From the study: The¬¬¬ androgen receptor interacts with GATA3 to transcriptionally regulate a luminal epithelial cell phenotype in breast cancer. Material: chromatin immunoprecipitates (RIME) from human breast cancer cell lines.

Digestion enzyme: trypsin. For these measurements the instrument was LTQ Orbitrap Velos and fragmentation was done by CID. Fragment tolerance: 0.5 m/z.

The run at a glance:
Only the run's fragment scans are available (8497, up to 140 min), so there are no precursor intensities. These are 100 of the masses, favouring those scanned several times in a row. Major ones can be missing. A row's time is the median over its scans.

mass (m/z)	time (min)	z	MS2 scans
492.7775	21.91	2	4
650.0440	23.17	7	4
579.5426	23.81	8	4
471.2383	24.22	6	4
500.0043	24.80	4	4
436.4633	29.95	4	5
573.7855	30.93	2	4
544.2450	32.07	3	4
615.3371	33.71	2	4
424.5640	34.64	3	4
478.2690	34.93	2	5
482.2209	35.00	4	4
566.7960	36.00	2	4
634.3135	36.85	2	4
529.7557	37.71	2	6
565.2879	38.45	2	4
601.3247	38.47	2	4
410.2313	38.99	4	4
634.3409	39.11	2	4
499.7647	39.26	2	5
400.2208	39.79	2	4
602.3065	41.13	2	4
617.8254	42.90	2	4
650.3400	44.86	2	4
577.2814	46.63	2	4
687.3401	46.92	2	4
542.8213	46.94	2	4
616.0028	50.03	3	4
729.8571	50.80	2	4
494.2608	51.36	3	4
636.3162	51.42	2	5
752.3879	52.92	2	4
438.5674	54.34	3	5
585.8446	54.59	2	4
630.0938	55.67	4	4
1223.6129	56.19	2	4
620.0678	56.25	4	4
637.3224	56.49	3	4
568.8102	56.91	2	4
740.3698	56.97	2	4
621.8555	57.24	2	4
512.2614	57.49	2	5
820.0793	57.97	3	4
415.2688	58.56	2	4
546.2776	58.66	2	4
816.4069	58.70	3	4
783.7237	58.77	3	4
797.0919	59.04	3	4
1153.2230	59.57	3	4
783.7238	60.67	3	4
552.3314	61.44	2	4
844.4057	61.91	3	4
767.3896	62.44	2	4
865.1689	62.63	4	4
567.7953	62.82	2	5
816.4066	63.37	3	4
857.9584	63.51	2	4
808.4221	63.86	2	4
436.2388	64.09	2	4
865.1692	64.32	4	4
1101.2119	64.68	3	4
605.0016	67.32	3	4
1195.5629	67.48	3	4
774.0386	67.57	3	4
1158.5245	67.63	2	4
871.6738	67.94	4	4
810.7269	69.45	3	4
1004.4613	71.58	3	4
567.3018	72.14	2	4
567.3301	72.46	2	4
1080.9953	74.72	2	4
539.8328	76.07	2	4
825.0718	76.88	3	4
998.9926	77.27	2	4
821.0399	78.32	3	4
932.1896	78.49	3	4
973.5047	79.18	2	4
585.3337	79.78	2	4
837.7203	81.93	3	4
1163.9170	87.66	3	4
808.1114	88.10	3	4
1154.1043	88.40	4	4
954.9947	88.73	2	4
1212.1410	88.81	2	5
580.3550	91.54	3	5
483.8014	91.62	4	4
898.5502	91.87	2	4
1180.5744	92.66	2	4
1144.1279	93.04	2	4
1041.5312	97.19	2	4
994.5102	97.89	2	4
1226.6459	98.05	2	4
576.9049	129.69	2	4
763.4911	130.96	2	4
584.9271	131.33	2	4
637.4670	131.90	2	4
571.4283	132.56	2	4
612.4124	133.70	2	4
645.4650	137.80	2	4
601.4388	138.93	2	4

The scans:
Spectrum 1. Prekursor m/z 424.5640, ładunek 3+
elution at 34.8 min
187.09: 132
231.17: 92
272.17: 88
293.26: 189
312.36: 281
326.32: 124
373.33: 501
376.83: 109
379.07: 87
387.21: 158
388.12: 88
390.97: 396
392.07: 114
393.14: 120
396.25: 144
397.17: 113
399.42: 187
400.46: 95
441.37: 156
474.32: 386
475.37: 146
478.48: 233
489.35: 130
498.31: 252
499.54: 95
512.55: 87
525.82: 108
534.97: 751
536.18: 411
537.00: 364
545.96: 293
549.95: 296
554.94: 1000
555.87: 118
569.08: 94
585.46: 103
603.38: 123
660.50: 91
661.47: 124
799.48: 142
Peak annotations:
m/z 373.33: y3
m/z 390.97: b8-H2O²⁺
m/z 474.32: y4
m/z 441.37: b9-H2O²⁺
m/z 475.37: y4 isotope
m/z 799.48: y7
m/z 326.32: b4
Proposed sequence: NGPGM[+15.9949]LVLTPTR
Estimated confidence: 90%
From: Probable ATP-dependent RNA helicase DDX53 (DDX53, Q86TM3)

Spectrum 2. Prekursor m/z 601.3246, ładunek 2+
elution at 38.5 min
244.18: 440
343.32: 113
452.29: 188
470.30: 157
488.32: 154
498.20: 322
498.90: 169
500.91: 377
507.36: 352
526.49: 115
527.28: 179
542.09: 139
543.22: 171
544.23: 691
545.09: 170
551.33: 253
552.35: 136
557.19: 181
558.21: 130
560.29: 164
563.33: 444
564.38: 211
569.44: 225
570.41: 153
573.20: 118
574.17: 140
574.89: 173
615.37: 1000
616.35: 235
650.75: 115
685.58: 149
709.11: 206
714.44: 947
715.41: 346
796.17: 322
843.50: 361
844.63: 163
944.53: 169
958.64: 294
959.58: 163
Peak annotations:
m/z 615.37: y6
m/z 714.44: y7
m/z 544.23: y5
m/z 244.18: y2
m/z 843.50: y8
m/z 715.41: y7 isotope
m/z 958.64: b10
m/z 616.35: y6 isotope
m/z 527.28: y5-NH3
m/z 545.09: y5 isotope
m/z 944.53: y9
m/z 844.63: y8 isotope
m/z 959.58: b10 isotope
m/z 470.30: b5-H2O
m/z 488.32: b5
m/z 343.32: y3
Proposed sequence: LGSTEVASNVPK
Estimated confidence: 99%
From: YTH domain-containing family protein 2 (YTHDF2, Q9Y5A9)

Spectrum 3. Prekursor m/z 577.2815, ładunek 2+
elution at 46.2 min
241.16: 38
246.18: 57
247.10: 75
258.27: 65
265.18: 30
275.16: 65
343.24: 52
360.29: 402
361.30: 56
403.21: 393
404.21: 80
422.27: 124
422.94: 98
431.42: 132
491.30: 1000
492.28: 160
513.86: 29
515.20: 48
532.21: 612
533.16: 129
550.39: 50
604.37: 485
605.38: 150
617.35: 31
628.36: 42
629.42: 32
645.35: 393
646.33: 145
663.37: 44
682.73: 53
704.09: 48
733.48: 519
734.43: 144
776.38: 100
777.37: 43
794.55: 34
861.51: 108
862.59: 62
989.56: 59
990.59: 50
Peak annotations:
m/z 491.30: y4
m/z 532.21: b4-H2O
m/z 733.48: y6
m/z 604.37: y5
m/z 360.29: y3
m/z 403.21: b3-H2O
m/z 645.35: b5-H2O
m/z 492.28: y4 isotope
m/z 605.38: y5 isotope
m/z 734.43: y6 isotope
m/z 431.42: y7²⁺
m/z 533.16: b4-H2O isotope
m/z 422.27: y7-H2O²⁺
m/z 861.51: y7
m/z 776.38: b6-H2O
m/z 275.16: b2-H2O
m/z 862.59: y7 isotope
m/z 989.56: b8-H2O
m/z 246.18: y2
m/z 361.30: y3 isotope
m/z 343.24: y3-NH3
m/z 550.39: b4
m/z 663.37: b5
m/z 265.18: a2
Proposed sequence: EYQELMNVK
Estimated confidence: 99%
From: Keratin, type II cytoskeletal 8 (KRT8, P05787) (or a close relative)

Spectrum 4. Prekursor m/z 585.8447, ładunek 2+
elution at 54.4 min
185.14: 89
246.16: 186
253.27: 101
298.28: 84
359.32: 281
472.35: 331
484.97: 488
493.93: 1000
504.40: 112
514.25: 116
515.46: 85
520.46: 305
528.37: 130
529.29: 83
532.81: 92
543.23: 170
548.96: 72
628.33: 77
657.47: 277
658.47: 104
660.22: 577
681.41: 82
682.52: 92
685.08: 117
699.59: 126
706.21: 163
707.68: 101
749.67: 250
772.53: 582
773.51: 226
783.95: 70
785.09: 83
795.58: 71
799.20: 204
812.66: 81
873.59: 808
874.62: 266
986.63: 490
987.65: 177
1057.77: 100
Peak annotations:
m/z 493.93: y9²⁺
m/z 873.59: y8
m/z 772.53: y7
m/z 986.63: y9
m/z 484.97: y9-H2O²⁺
m/z 472.35: y4
m/z 520.46: y10-H2O²⁺
m/z 359.32: y3
m/z 657.47: y6
m/z 874.62: y8 isotope
m/z 773.51: y7 isotope
m/z 246.16: y2
m/z 987.65: y9 isotope
m/z 514.25: b5
m/z 658.47: y6 isotope
m/z 1057.77: y10
m/z 185.14: b2
m/z 298.28: b3
m/z 681.41: b7-H2O
m/z 628.33: b6
m/z 795.58: b8-NH3
Proposed sequence: IALTDNALIAR
Estimated confidence: 99%
From: Large ribosomal subunit protein uL30 (RPL7, P18124)

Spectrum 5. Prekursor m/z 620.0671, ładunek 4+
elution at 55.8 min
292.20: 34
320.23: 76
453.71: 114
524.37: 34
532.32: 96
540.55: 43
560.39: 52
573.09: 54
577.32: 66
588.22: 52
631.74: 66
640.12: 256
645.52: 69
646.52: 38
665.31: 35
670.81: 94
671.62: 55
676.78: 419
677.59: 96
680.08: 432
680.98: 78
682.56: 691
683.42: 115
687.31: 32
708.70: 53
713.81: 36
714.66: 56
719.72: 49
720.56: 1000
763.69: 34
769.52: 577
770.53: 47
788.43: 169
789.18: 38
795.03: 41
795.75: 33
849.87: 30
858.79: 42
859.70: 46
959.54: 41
Peak annotations:
m/z 682.56: y19³⁺
m/z 769.52: y21³⁺
m/z 680.08: y13²⁺
m/z 640.12: y18³⁺
m/z 788.43: y22³⁺
m/z 453.71: y13³⁺
m/z 532.32: y5
m/z 670.81: y13-H2O²⁺
m/z 320.23: b3
m/z 645.52: y6
m/z 560.39: b10²⁺
m/z 795.03: y15²⁺
m/z 959.54: y9
m/z 646.52: y6 isotope
m/z 292.20: a3
Proposed sequence: N[+0.9840]GFIQSLKDDPSQSTNVLGEAKK
Estimated confidence: 45%
Could also be: NGFIQSLKDDPSQSTN[+0.9840]VLGEAKK, 30%
Localization is not certain.
From: Immunoglobulin G-binding protein A (spa, P38507, Staphylococcus aureus), a common contaminant, if the peptide is right

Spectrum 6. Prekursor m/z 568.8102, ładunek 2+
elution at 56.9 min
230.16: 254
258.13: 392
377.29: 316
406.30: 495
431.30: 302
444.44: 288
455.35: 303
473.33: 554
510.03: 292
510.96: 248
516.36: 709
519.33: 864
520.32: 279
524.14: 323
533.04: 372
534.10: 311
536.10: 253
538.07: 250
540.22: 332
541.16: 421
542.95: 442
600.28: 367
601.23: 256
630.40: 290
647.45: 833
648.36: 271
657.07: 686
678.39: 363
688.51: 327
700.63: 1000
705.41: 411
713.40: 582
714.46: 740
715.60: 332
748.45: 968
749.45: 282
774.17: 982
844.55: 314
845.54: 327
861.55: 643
Peak annotations:
m/z 748.45: y6
m/z 519.33: y4
m/z 647.45: y5
m/z 861.55: y7
m/z 713.40: b6-H2O
m/z 406.30: y3
m/z 258.13: b2-H2O
m/z 431.30: y7²⁺
m/z 630.40: y5-NH3
m/z 749.45: y6 isotope
m/z 520.32: y4 isotope
m/z 648.36: y5 isotope
Proposed sequence: QFLTQLMQK
Estimated confidence: 99%
From: Splicing factor 3A subunit 1 (SF3A1, Q15459)

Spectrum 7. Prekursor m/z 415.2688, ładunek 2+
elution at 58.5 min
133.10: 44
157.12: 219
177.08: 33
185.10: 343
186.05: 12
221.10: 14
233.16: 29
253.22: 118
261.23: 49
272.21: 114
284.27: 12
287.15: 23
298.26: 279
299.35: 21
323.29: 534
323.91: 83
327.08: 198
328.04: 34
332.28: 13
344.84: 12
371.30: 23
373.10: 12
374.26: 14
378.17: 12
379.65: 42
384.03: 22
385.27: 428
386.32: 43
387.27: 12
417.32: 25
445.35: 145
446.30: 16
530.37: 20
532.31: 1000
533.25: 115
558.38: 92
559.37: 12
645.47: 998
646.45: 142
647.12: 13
Peak annotations:
m/z 532.31: y4
m/z 645.47: y5
m/z 323.29: y5²⁺
m/z 385.27: y3
m/z 185.10: b2
m/z 298.26: b3
m/z 157.12: a2 or y1-H2O
m/z 445.35: b4
m/z 646.45: y5 isotope
m/z 533.25: y4 isotope
m/z 272.21: y2
m/z 558.38: b5
m/z 386.32: y3 isotope
m/z 417.32: a4
m/z 446.30: b4 isotope
m/z 559.37: b5 isotope
Proposed sequence: ALLFIPR
Estimated confidence: 99%
From: Heat shock protein HSP 90-beta (HSP90AB1, P08238) (or a close relative)

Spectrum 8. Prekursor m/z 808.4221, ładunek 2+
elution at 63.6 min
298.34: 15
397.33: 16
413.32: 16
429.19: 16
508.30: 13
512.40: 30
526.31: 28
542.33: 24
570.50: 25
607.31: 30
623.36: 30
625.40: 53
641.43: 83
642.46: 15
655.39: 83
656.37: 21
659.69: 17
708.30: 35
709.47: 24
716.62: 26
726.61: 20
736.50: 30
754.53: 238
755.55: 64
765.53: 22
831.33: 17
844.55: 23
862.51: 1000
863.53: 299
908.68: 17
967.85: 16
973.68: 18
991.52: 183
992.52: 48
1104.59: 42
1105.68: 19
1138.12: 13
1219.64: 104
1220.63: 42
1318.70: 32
Peak annotations:
m/z 862.51: y8
m/z 863.53: y8 isotope
m/z 754.53: b7
m/z 991.52: y9
m/z 1219.64: y11
m/z 755.55: b7 isotope
m/z 625.40: b6
m/z 992.52: y9 isotope
m/z 1104.59: y10
m/z 1220.63: y11 isotope
m/z 708.30: y6
m/z 1318.70: y12
m/z 736.50: b7-H2O
m/z 607.31: y5
m/z 512.40: b5
m/z 716.62: y13²⁺
m/z 844.55: y8-H2O
m/z 765.53: y7
m/z 1105.68: y10 isotope
m/z 397.33: b4
Proposed sequence: AILVDLEPGTMDSVR
Estimated confidence: 99%
From: Tubulin beta chain (TUBB, P07437) (or a close relative)

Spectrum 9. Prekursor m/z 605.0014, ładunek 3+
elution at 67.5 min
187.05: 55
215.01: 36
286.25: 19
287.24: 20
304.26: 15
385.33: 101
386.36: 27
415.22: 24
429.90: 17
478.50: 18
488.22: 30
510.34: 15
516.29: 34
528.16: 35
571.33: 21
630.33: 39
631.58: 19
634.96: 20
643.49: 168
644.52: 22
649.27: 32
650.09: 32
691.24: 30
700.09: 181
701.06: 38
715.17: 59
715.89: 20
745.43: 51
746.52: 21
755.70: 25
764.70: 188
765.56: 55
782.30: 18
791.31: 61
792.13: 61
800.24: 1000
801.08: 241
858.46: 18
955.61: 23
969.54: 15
Peak annotations:
m/z 800.24: y14²⁺
m/z 764.70: y13²⁺
m/z 700.09: y12²⁺
m/z 643.49: y11²⁺
m/z 385.33: y3
m/z 715.17: b13²⁺
m/z 187.05: a2
m/z 745.43: y6
m/z 630.33: y5
m/z 215.01: b2
m/z 528.16: b5
m/z 516.29: y4
m/z 649.27: b12²⁺
m/z 386.36: y3 isotope
m/z 415.22: b4
m/z 955.61: b9
m/z 746.52: y6 isotope
m/z 858.46: y7
Proposed sequence: TLAEIAKVELDNMPLR
Estimated confidence: 99%
From: Non-POU domain-containing octamer-binding protein (NONO, Q15233)

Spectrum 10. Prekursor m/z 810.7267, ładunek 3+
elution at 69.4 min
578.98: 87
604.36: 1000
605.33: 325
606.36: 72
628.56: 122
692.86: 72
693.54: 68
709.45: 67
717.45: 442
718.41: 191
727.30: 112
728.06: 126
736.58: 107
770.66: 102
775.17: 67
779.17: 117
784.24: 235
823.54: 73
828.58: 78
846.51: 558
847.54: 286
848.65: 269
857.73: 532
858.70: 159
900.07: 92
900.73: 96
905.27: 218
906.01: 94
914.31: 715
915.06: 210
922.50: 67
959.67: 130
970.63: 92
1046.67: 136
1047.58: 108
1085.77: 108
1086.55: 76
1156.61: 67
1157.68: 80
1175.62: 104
Peak annotations:
m/z 604.36: y5
m/z 914.31: b16²⁺
m/z 846.51: y7
m/z 857.73: b15²⁺
m/z 717.45: y6
m/z 605.33: y5 isotope
m/z 847.54: y7 isotope
m/z 905.27: b16-H2O²⁺
m/z 718.41: y6 isotope
m/z 1046.67: y9
m/z 959.67: y8
m/z 628.56: b11²⁺
m/z 1085.77: b19²⁺
m/z 1047.58: y9 isotope
m/z 736.58: b13²⁺
m/z 1175.62: y10
m/z 970.63: b8
m/z 578.98: b10²⁺
m/z 1157.68: y10-H2O
m/z 828.58: y7-H2O
m/z 823.54: b7
m/z 692.86: b12²⁺
m/z 709.45: b5
m/z 1156.61: b10
Proposed sequence: IREYFGGFGEVESIELPMDNK
Estimated confidence: 99%
From: Heterogeneous nuclear ribonucleoprotein D0 (HNRNPD, Q14103)

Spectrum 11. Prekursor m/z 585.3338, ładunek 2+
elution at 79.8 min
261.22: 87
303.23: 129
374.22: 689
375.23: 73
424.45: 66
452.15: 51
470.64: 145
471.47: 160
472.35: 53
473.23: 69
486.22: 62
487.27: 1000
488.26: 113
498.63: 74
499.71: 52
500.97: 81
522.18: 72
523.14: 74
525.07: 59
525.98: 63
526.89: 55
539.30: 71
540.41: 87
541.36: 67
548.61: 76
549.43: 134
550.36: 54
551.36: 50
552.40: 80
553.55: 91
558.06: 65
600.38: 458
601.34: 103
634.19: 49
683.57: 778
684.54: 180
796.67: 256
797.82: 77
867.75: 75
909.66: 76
Peak annotations:
m/z 487.27: b4
m/z 683.57: y6
m/z 374.22: b3
m/z 600.38: b5
m/z 796.67: y7
m/z 684.54: y6 isotope
m/z 303.23: b2
m/z 488.26: b4 isotope
m/z 601.34: b5 isotope
m/z 261.22: y2
m/z 797.82: y7 isotope
m/z 909.66: b8
m/z 867.75: y8
m/z 375.23: b3 isotope
Proposed sequence: [+42.0106]-MEALIPVINK
Estimated confidence: 99%
From: Dynamin-1-like protein (DNM1L, O00429)

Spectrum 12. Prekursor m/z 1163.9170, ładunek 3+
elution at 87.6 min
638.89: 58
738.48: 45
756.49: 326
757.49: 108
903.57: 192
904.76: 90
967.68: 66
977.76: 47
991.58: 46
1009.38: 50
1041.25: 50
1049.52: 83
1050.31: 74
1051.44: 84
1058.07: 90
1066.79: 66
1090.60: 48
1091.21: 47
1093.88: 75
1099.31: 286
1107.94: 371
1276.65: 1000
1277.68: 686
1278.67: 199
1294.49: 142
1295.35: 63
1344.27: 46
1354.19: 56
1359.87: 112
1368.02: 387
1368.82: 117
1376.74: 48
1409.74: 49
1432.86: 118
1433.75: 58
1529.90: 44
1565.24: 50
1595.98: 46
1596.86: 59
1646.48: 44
Peak annotations:
m/z 1276.65: y11
m/z 1277.68: y11 isotope
m/z 1368.02: b24²⁺
m/z 1107.94: b20²⁺
m/z 756.49: y7
m/z 903.57: y8
m/z 1294.49: b23²⁺
m/z 1432.86: y13
m/z 757.49: y7 isotope
m/z 904.76: y8 isotope
m/z 1058.07: b19²⁺
m/z 967.68: b9
m/z 1066.79: b10
m/z 638.89: y11²⁺
m/z 1433.75: y13 isotope
m/z 1565.24: b28²⁺
m/z 1595.98: y14
m/z 738.48: y7-H2O
Proposed sequence: SAIRDNNPVVVLENELMYGVPFEFPPEAQSK
Estimated confidence: 90%
From: Pyruvate dehydrogenase E1 component subunit beta, mitochondrial (PDHB, P11177)

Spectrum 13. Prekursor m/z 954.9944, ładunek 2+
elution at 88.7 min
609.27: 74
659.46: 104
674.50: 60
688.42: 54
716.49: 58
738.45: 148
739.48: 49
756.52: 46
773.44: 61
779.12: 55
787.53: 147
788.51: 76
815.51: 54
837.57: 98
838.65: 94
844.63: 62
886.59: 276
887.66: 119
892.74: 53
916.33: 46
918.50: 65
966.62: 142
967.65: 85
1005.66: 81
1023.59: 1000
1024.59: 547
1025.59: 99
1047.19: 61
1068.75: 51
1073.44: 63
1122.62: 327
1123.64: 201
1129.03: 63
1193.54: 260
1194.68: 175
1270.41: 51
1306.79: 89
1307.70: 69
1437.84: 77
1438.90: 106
Peak annotations:
m/z 1023.59: y9
m/z 1024.59: y9 isotope
m/z 1122.62: y10
m/z 886.59: b8
m/z 1123.64: y10 isotope
m/z 738.45: y6
m/z 787.53: b7
m/z 966.62: y8
m/z 887.66: b8 isotope
m/z 837.57: y7
m/z 1306.79: y12
m/z 967.65: y8 isotope
m/z 1005.66: y9-H2O
m/z 1437.84: y13
m/z 788.51: b7 isotope
m/z 609.27: y5
m/z 1307.70: y12 isotope
m/z 716.49: b6
m/z 688.42: a6
m/z 739.48: y6 isotope
Proposed sequence: VQMIMLAVGEVEDSIFK
Estimated confidence: 99%
From: 5'-3' exoribonuclease 2 (XRN2, Q9H0D6)

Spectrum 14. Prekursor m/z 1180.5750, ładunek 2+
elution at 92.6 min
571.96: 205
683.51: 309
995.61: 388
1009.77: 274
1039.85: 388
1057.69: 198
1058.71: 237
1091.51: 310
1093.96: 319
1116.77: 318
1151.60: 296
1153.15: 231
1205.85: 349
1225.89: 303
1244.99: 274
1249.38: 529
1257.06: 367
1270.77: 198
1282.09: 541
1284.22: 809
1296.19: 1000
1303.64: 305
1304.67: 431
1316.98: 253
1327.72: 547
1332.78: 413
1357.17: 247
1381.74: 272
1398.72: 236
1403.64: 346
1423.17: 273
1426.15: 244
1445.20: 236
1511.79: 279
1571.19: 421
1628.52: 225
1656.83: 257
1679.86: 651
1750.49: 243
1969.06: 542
Peak annotations:
m/z 1091.51: b12
m/z 1303.64: b14
m/z 1009.77: y19²⁺
m/z 1057.69: y9
Proposed sequence: [+42.0106]-SGGVYGGDEVGALVFDIGSYTVR
Estimated confidence: 60%
From: Actin-like protein 6A (ACTL6A, O96019), if the peptide is right

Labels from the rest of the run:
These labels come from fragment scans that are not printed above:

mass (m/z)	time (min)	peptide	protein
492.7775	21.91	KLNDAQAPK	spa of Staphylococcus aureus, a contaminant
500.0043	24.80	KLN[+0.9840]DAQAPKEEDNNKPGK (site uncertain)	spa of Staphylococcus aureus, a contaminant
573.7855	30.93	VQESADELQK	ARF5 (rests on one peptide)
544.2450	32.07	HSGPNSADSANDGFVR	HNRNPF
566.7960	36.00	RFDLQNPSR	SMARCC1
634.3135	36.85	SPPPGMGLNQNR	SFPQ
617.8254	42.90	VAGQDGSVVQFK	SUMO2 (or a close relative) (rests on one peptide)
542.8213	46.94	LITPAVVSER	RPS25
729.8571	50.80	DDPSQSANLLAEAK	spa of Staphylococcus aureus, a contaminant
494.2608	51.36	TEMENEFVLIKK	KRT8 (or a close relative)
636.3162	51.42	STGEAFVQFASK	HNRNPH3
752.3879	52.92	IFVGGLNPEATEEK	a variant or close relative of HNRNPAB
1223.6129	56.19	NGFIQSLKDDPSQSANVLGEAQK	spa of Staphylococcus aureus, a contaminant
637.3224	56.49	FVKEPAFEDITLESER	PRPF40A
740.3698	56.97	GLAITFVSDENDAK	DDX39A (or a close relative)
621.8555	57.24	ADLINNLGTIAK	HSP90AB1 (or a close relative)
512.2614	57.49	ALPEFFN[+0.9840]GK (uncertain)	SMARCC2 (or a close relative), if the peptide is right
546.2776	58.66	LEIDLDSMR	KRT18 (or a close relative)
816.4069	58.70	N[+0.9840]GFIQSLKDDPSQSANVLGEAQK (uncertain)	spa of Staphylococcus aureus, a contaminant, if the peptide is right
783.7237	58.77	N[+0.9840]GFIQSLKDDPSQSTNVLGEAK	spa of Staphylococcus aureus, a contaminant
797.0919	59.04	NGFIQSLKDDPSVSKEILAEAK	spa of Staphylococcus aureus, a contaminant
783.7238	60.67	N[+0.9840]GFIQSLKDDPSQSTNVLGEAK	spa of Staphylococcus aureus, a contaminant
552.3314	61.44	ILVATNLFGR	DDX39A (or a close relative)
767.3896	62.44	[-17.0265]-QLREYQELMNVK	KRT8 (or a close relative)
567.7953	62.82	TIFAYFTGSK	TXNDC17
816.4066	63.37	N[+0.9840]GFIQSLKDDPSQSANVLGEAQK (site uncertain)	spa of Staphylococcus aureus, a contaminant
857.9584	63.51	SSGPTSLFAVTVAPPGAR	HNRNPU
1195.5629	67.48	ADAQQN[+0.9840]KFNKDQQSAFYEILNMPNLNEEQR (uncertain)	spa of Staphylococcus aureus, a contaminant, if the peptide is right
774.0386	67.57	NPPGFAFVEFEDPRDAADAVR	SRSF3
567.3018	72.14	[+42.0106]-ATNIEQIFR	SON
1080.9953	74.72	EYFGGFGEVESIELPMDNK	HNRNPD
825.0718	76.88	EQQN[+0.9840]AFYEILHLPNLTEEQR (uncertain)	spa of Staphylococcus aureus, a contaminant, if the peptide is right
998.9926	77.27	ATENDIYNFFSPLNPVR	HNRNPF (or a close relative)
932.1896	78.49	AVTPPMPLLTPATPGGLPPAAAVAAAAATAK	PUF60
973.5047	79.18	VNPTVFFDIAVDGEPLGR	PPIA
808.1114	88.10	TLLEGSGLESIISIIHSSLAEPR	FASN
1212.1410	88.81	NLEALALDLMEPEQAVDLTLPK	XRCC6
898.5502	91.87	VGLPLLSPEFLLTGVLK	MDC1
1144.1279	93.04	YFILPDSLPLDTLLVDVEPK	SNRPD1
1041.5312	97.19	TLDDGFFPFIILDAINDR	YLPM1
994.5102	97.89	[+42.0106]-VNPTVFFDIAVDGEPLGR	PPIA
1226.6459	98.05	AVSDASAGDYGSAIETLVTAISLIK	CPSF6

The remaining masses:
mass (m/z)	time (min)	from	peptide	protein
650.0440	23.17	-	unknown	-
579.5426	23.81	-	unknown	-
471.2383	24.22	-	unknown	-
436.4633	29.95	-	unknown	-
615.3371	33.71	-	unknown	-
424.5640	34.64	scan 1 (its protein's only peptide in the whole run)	NGPGM[+15.9949]LVLTPTR	DDX53 (rests on one peptide)
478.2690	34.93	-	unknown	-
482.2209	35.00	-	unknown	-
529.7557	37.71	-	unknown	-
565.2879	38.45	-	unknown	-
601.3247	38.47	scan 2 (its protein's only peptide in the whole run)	LGSTEVASNVPK	YTHDF2 (rests on one peptide)
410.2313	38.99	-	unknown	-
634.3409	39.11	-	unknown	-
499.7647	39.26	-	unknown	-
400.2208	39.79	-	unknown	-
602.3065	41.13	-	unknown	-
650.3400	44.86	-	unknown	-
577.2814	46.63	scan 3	EYQELMNVK	KRT8 (or a close relative)
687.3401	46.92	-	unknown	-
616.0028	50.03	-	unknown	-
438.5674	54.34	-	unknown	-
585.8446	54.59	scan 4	IALTDNALIAR	RPL7
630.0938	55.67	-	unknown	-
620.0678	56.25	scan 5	N[+0.9840]GFIQSLKDDPSQSTNVLGEAKK (only a guess)	spa of Staphylococcus aureus, a contaminant, if the peptide is right
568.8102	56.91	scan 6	QFLTQLMQK	SF3A1
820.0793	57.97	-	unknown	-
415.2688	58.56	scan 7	ALLFIPR	HSP90AB1 (or a close relative)
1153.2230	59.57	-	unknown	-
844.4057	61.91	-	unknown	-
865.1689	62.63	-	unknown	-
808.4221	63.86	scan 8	AILVDLEPGTMDSVR	TUBB (or a close relative)
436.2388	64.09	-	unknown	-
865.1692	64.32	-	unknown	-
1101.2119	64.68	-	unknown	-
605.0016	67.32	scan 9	TLAEIAKVELDNMPLR	NONO
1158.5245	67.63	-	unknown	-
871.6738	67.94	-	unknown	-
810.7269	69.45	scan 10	IREYFGGFGEVESIELPMDNK	HNRNPD
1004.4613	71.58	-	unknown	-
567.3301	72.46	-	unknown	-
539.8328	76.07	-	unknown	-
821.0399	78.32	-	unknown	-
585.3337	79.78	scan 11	[+42.0106]-MEALIPVINK	DNM1L
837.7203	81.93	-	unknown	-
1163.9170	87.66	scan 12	SAIRDNNPVVVLENELMYGVPFEFPPEAQSK	PDHB
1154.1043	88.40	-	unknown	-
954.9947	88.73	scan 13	VQMIMLAVGEVEDSIFK	XRN2
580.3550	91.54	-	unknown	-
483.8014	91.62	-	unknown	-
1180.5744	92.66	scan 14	[+42.0106]-SGGVYGGDEVGALVFDIGSYTVR (uncertain)	ACTL6A, if the peptide is right
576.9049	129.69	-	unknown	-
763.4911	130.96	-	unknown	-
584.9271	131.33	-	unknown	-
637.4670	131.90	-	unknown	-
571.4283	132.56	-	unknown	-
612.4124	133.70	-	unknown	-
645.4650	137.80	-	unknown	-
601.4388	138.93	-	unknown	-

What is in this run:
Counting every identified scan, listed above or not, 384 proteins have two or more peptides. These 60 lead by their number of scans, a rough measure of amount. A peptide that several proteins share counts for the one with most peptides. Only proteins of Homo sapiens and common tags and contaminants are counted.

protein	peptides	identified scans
Immunoglobulin G-binding protein A (spa, P38507, Staphylococcus aureus), a common contaminant	62	277
Keratin, type I cytoskeletal 18 (KRT18, P05783)	34	109
Keratin, type II cytoskeletal 8 (KRT8, P05787)	30	100
Fatty acid synthase (FASN, P49327)	33	73
Androgen receptor (AR, P10275)	22	69
Heterogeneous nuclear ribonucleoprotein M (HNRNPM, P52272)	24	67
Heterogeneous nuclear ribonucleoprotein K (HNRNPK, P61978)	22	62
Heat shock protein HSP 90-beta (HSP90AB1, P08238)	22	55
ATP-dependent RNA helicase A (DHX9, Q08211)	23	52
Delta-1-pyrroline-5-carboxylate synthase (ALDH18A1, P54886)	22	52
Splicing factor, proline- and glutamine-rich (SFPQ, P23246)	22	51
Non-POU domain-containing octamer-binding protein (NONO, Q15233)	17	47
Heterogeneous nuclear ribonucleoprotein U (HNRNPU, Q00839)	18	45
Heterogeneous nuclear ribonucleoprotein F (HNRNPF, P52597)	14	44
Heat shock cognate 71 kDa protein (HSPA8, P11142)	18	43
Heterogeneous nuclear ribonucleoproteins A2/B1 (HNRNPA2B1, P22626)	15	41
Transcription intermediary factor 1-beta (TRIM28, Q13263)	16	39
Poly [ADP-ribose] polymerase 1 (PARP1, P09874)	22	38
Far upstream element-binding protein 2 (KHSRP, Q92945)	17	38
X-ray repair cross-complementing protein 6 (XRCC6, P12956)	17	38
X-ray repair cross-complementing protein 5 (XRCC5, P13010)	19	37
SWI/SNF complex subunit SMARCC2 (SMARCC2, Q8TAQ2)	17	37
Matrin-3 (MATR3, P43243)	16	36
Albumin (ALB, P02769, Bos taurus), a common contaminant	15	36
DNA-dependent protein kinase catalytic subunit (PRKDC, P78527)	19	32
Tubulin beta chain (TUBB, P07437)	12	32
Probable ATP-dependent RNA helicase DDX5 (DDX5, P17844)	12	30
Pyruvate dehydrogenase protein X component, mitochondrial (PDHX, O00330)	12	30
RNA-binding motif protein, X chromosome (RBMX, P38159)	13	29
Tubulin alpha-1B chain (TUBA1B, P68363) (or a close relative)	10	29
Dihydrolipoyllysine-residue acetyltransferase component of pyruvate dehydrogenase complex, mitochondrial (DLAT, P10515)	11	28
Polypyrimidine tract-binding protein 1 (PTBP1, P26599)	11	28
Plectin (PLEC, Q15149)	15	27
Lon protease homolog, mitochondrial (LONP1, P36776)	15	27
U5 small nuclear ribonucleoprotein 200 kDa helicase (SNRNP200, O75643)	15	27
Glycogen [starch] synthase, muscle (GYS1, P13807)	12	27
Polyadenylate-binding protein 1 (PABPC1, P11940)	11	27
Heterogeneous nuclear ribonucleoprotein A3 (HNRNPA3, P51991)	11	27
Peptidyl-prolyl cis-trans isomerase A (PPIA, P62937)	9	27
Heterogeneous nuclear ribonucleoprotein A1 (HNRNPA1, P09651)	10	26
AT-rich interactive domain-containing protein 1A (ARID1A, O14497)	14	25
Heterogeneous nuclear ribonucleoproteins C1/C2 (HNRNPC, P07910)	13	25
Nucleolin (NCL, P19338)	12	24
Elongation factor 2 (EEF2, P13639)	12	24
Cell cycle and apoptosis regulator protein 2 (CCAR2, Q8N163)	12	24
Copine-3 (CPNE3, O75131)	10	24
Heterogeneous nuclear ribonucleoprotein L (HNRNPL, P14866)	10	24
Far upstream element-binding protein 1 (FUBP1, Q96AE4)	13	23
Epiplakin (EPPK1, P58107)	13	23
SWI/SNF-related matrix-associated actin-dependent regulator of chromatin subfamily A member 4 (SMARCA4, P51532)	10	23
Probable ATP-dependent RNA helicase DDX17 (DDX17, Q92841)	11	22
Actin, cytoplasmic 2 (ACTG1, P63261) (or a close relative)	10	22
Histone H4 (H4C1, P62805)	8	22
Heat shock protein HSP 90-alpha (HSP90AA1, P07900)	11	21
Exportin-2 (CSE1L, P55060)	10	21
Heterogeneous nuclear ribonucleoprotein H (HNRNPH1, P31943)	8	21
Pyruvate dehydrogenase E1 component subunit beta, mitochondrial (PDHB, P11177)	9	20
Keratin, type I cytoskeletal 10 (KRT10, P13645), a common contaminant	8	20
Histone H1.2 (H1-2, P16403)	8	19
Clathrin heavy chain 1 (CLTC, Q00610)	11	18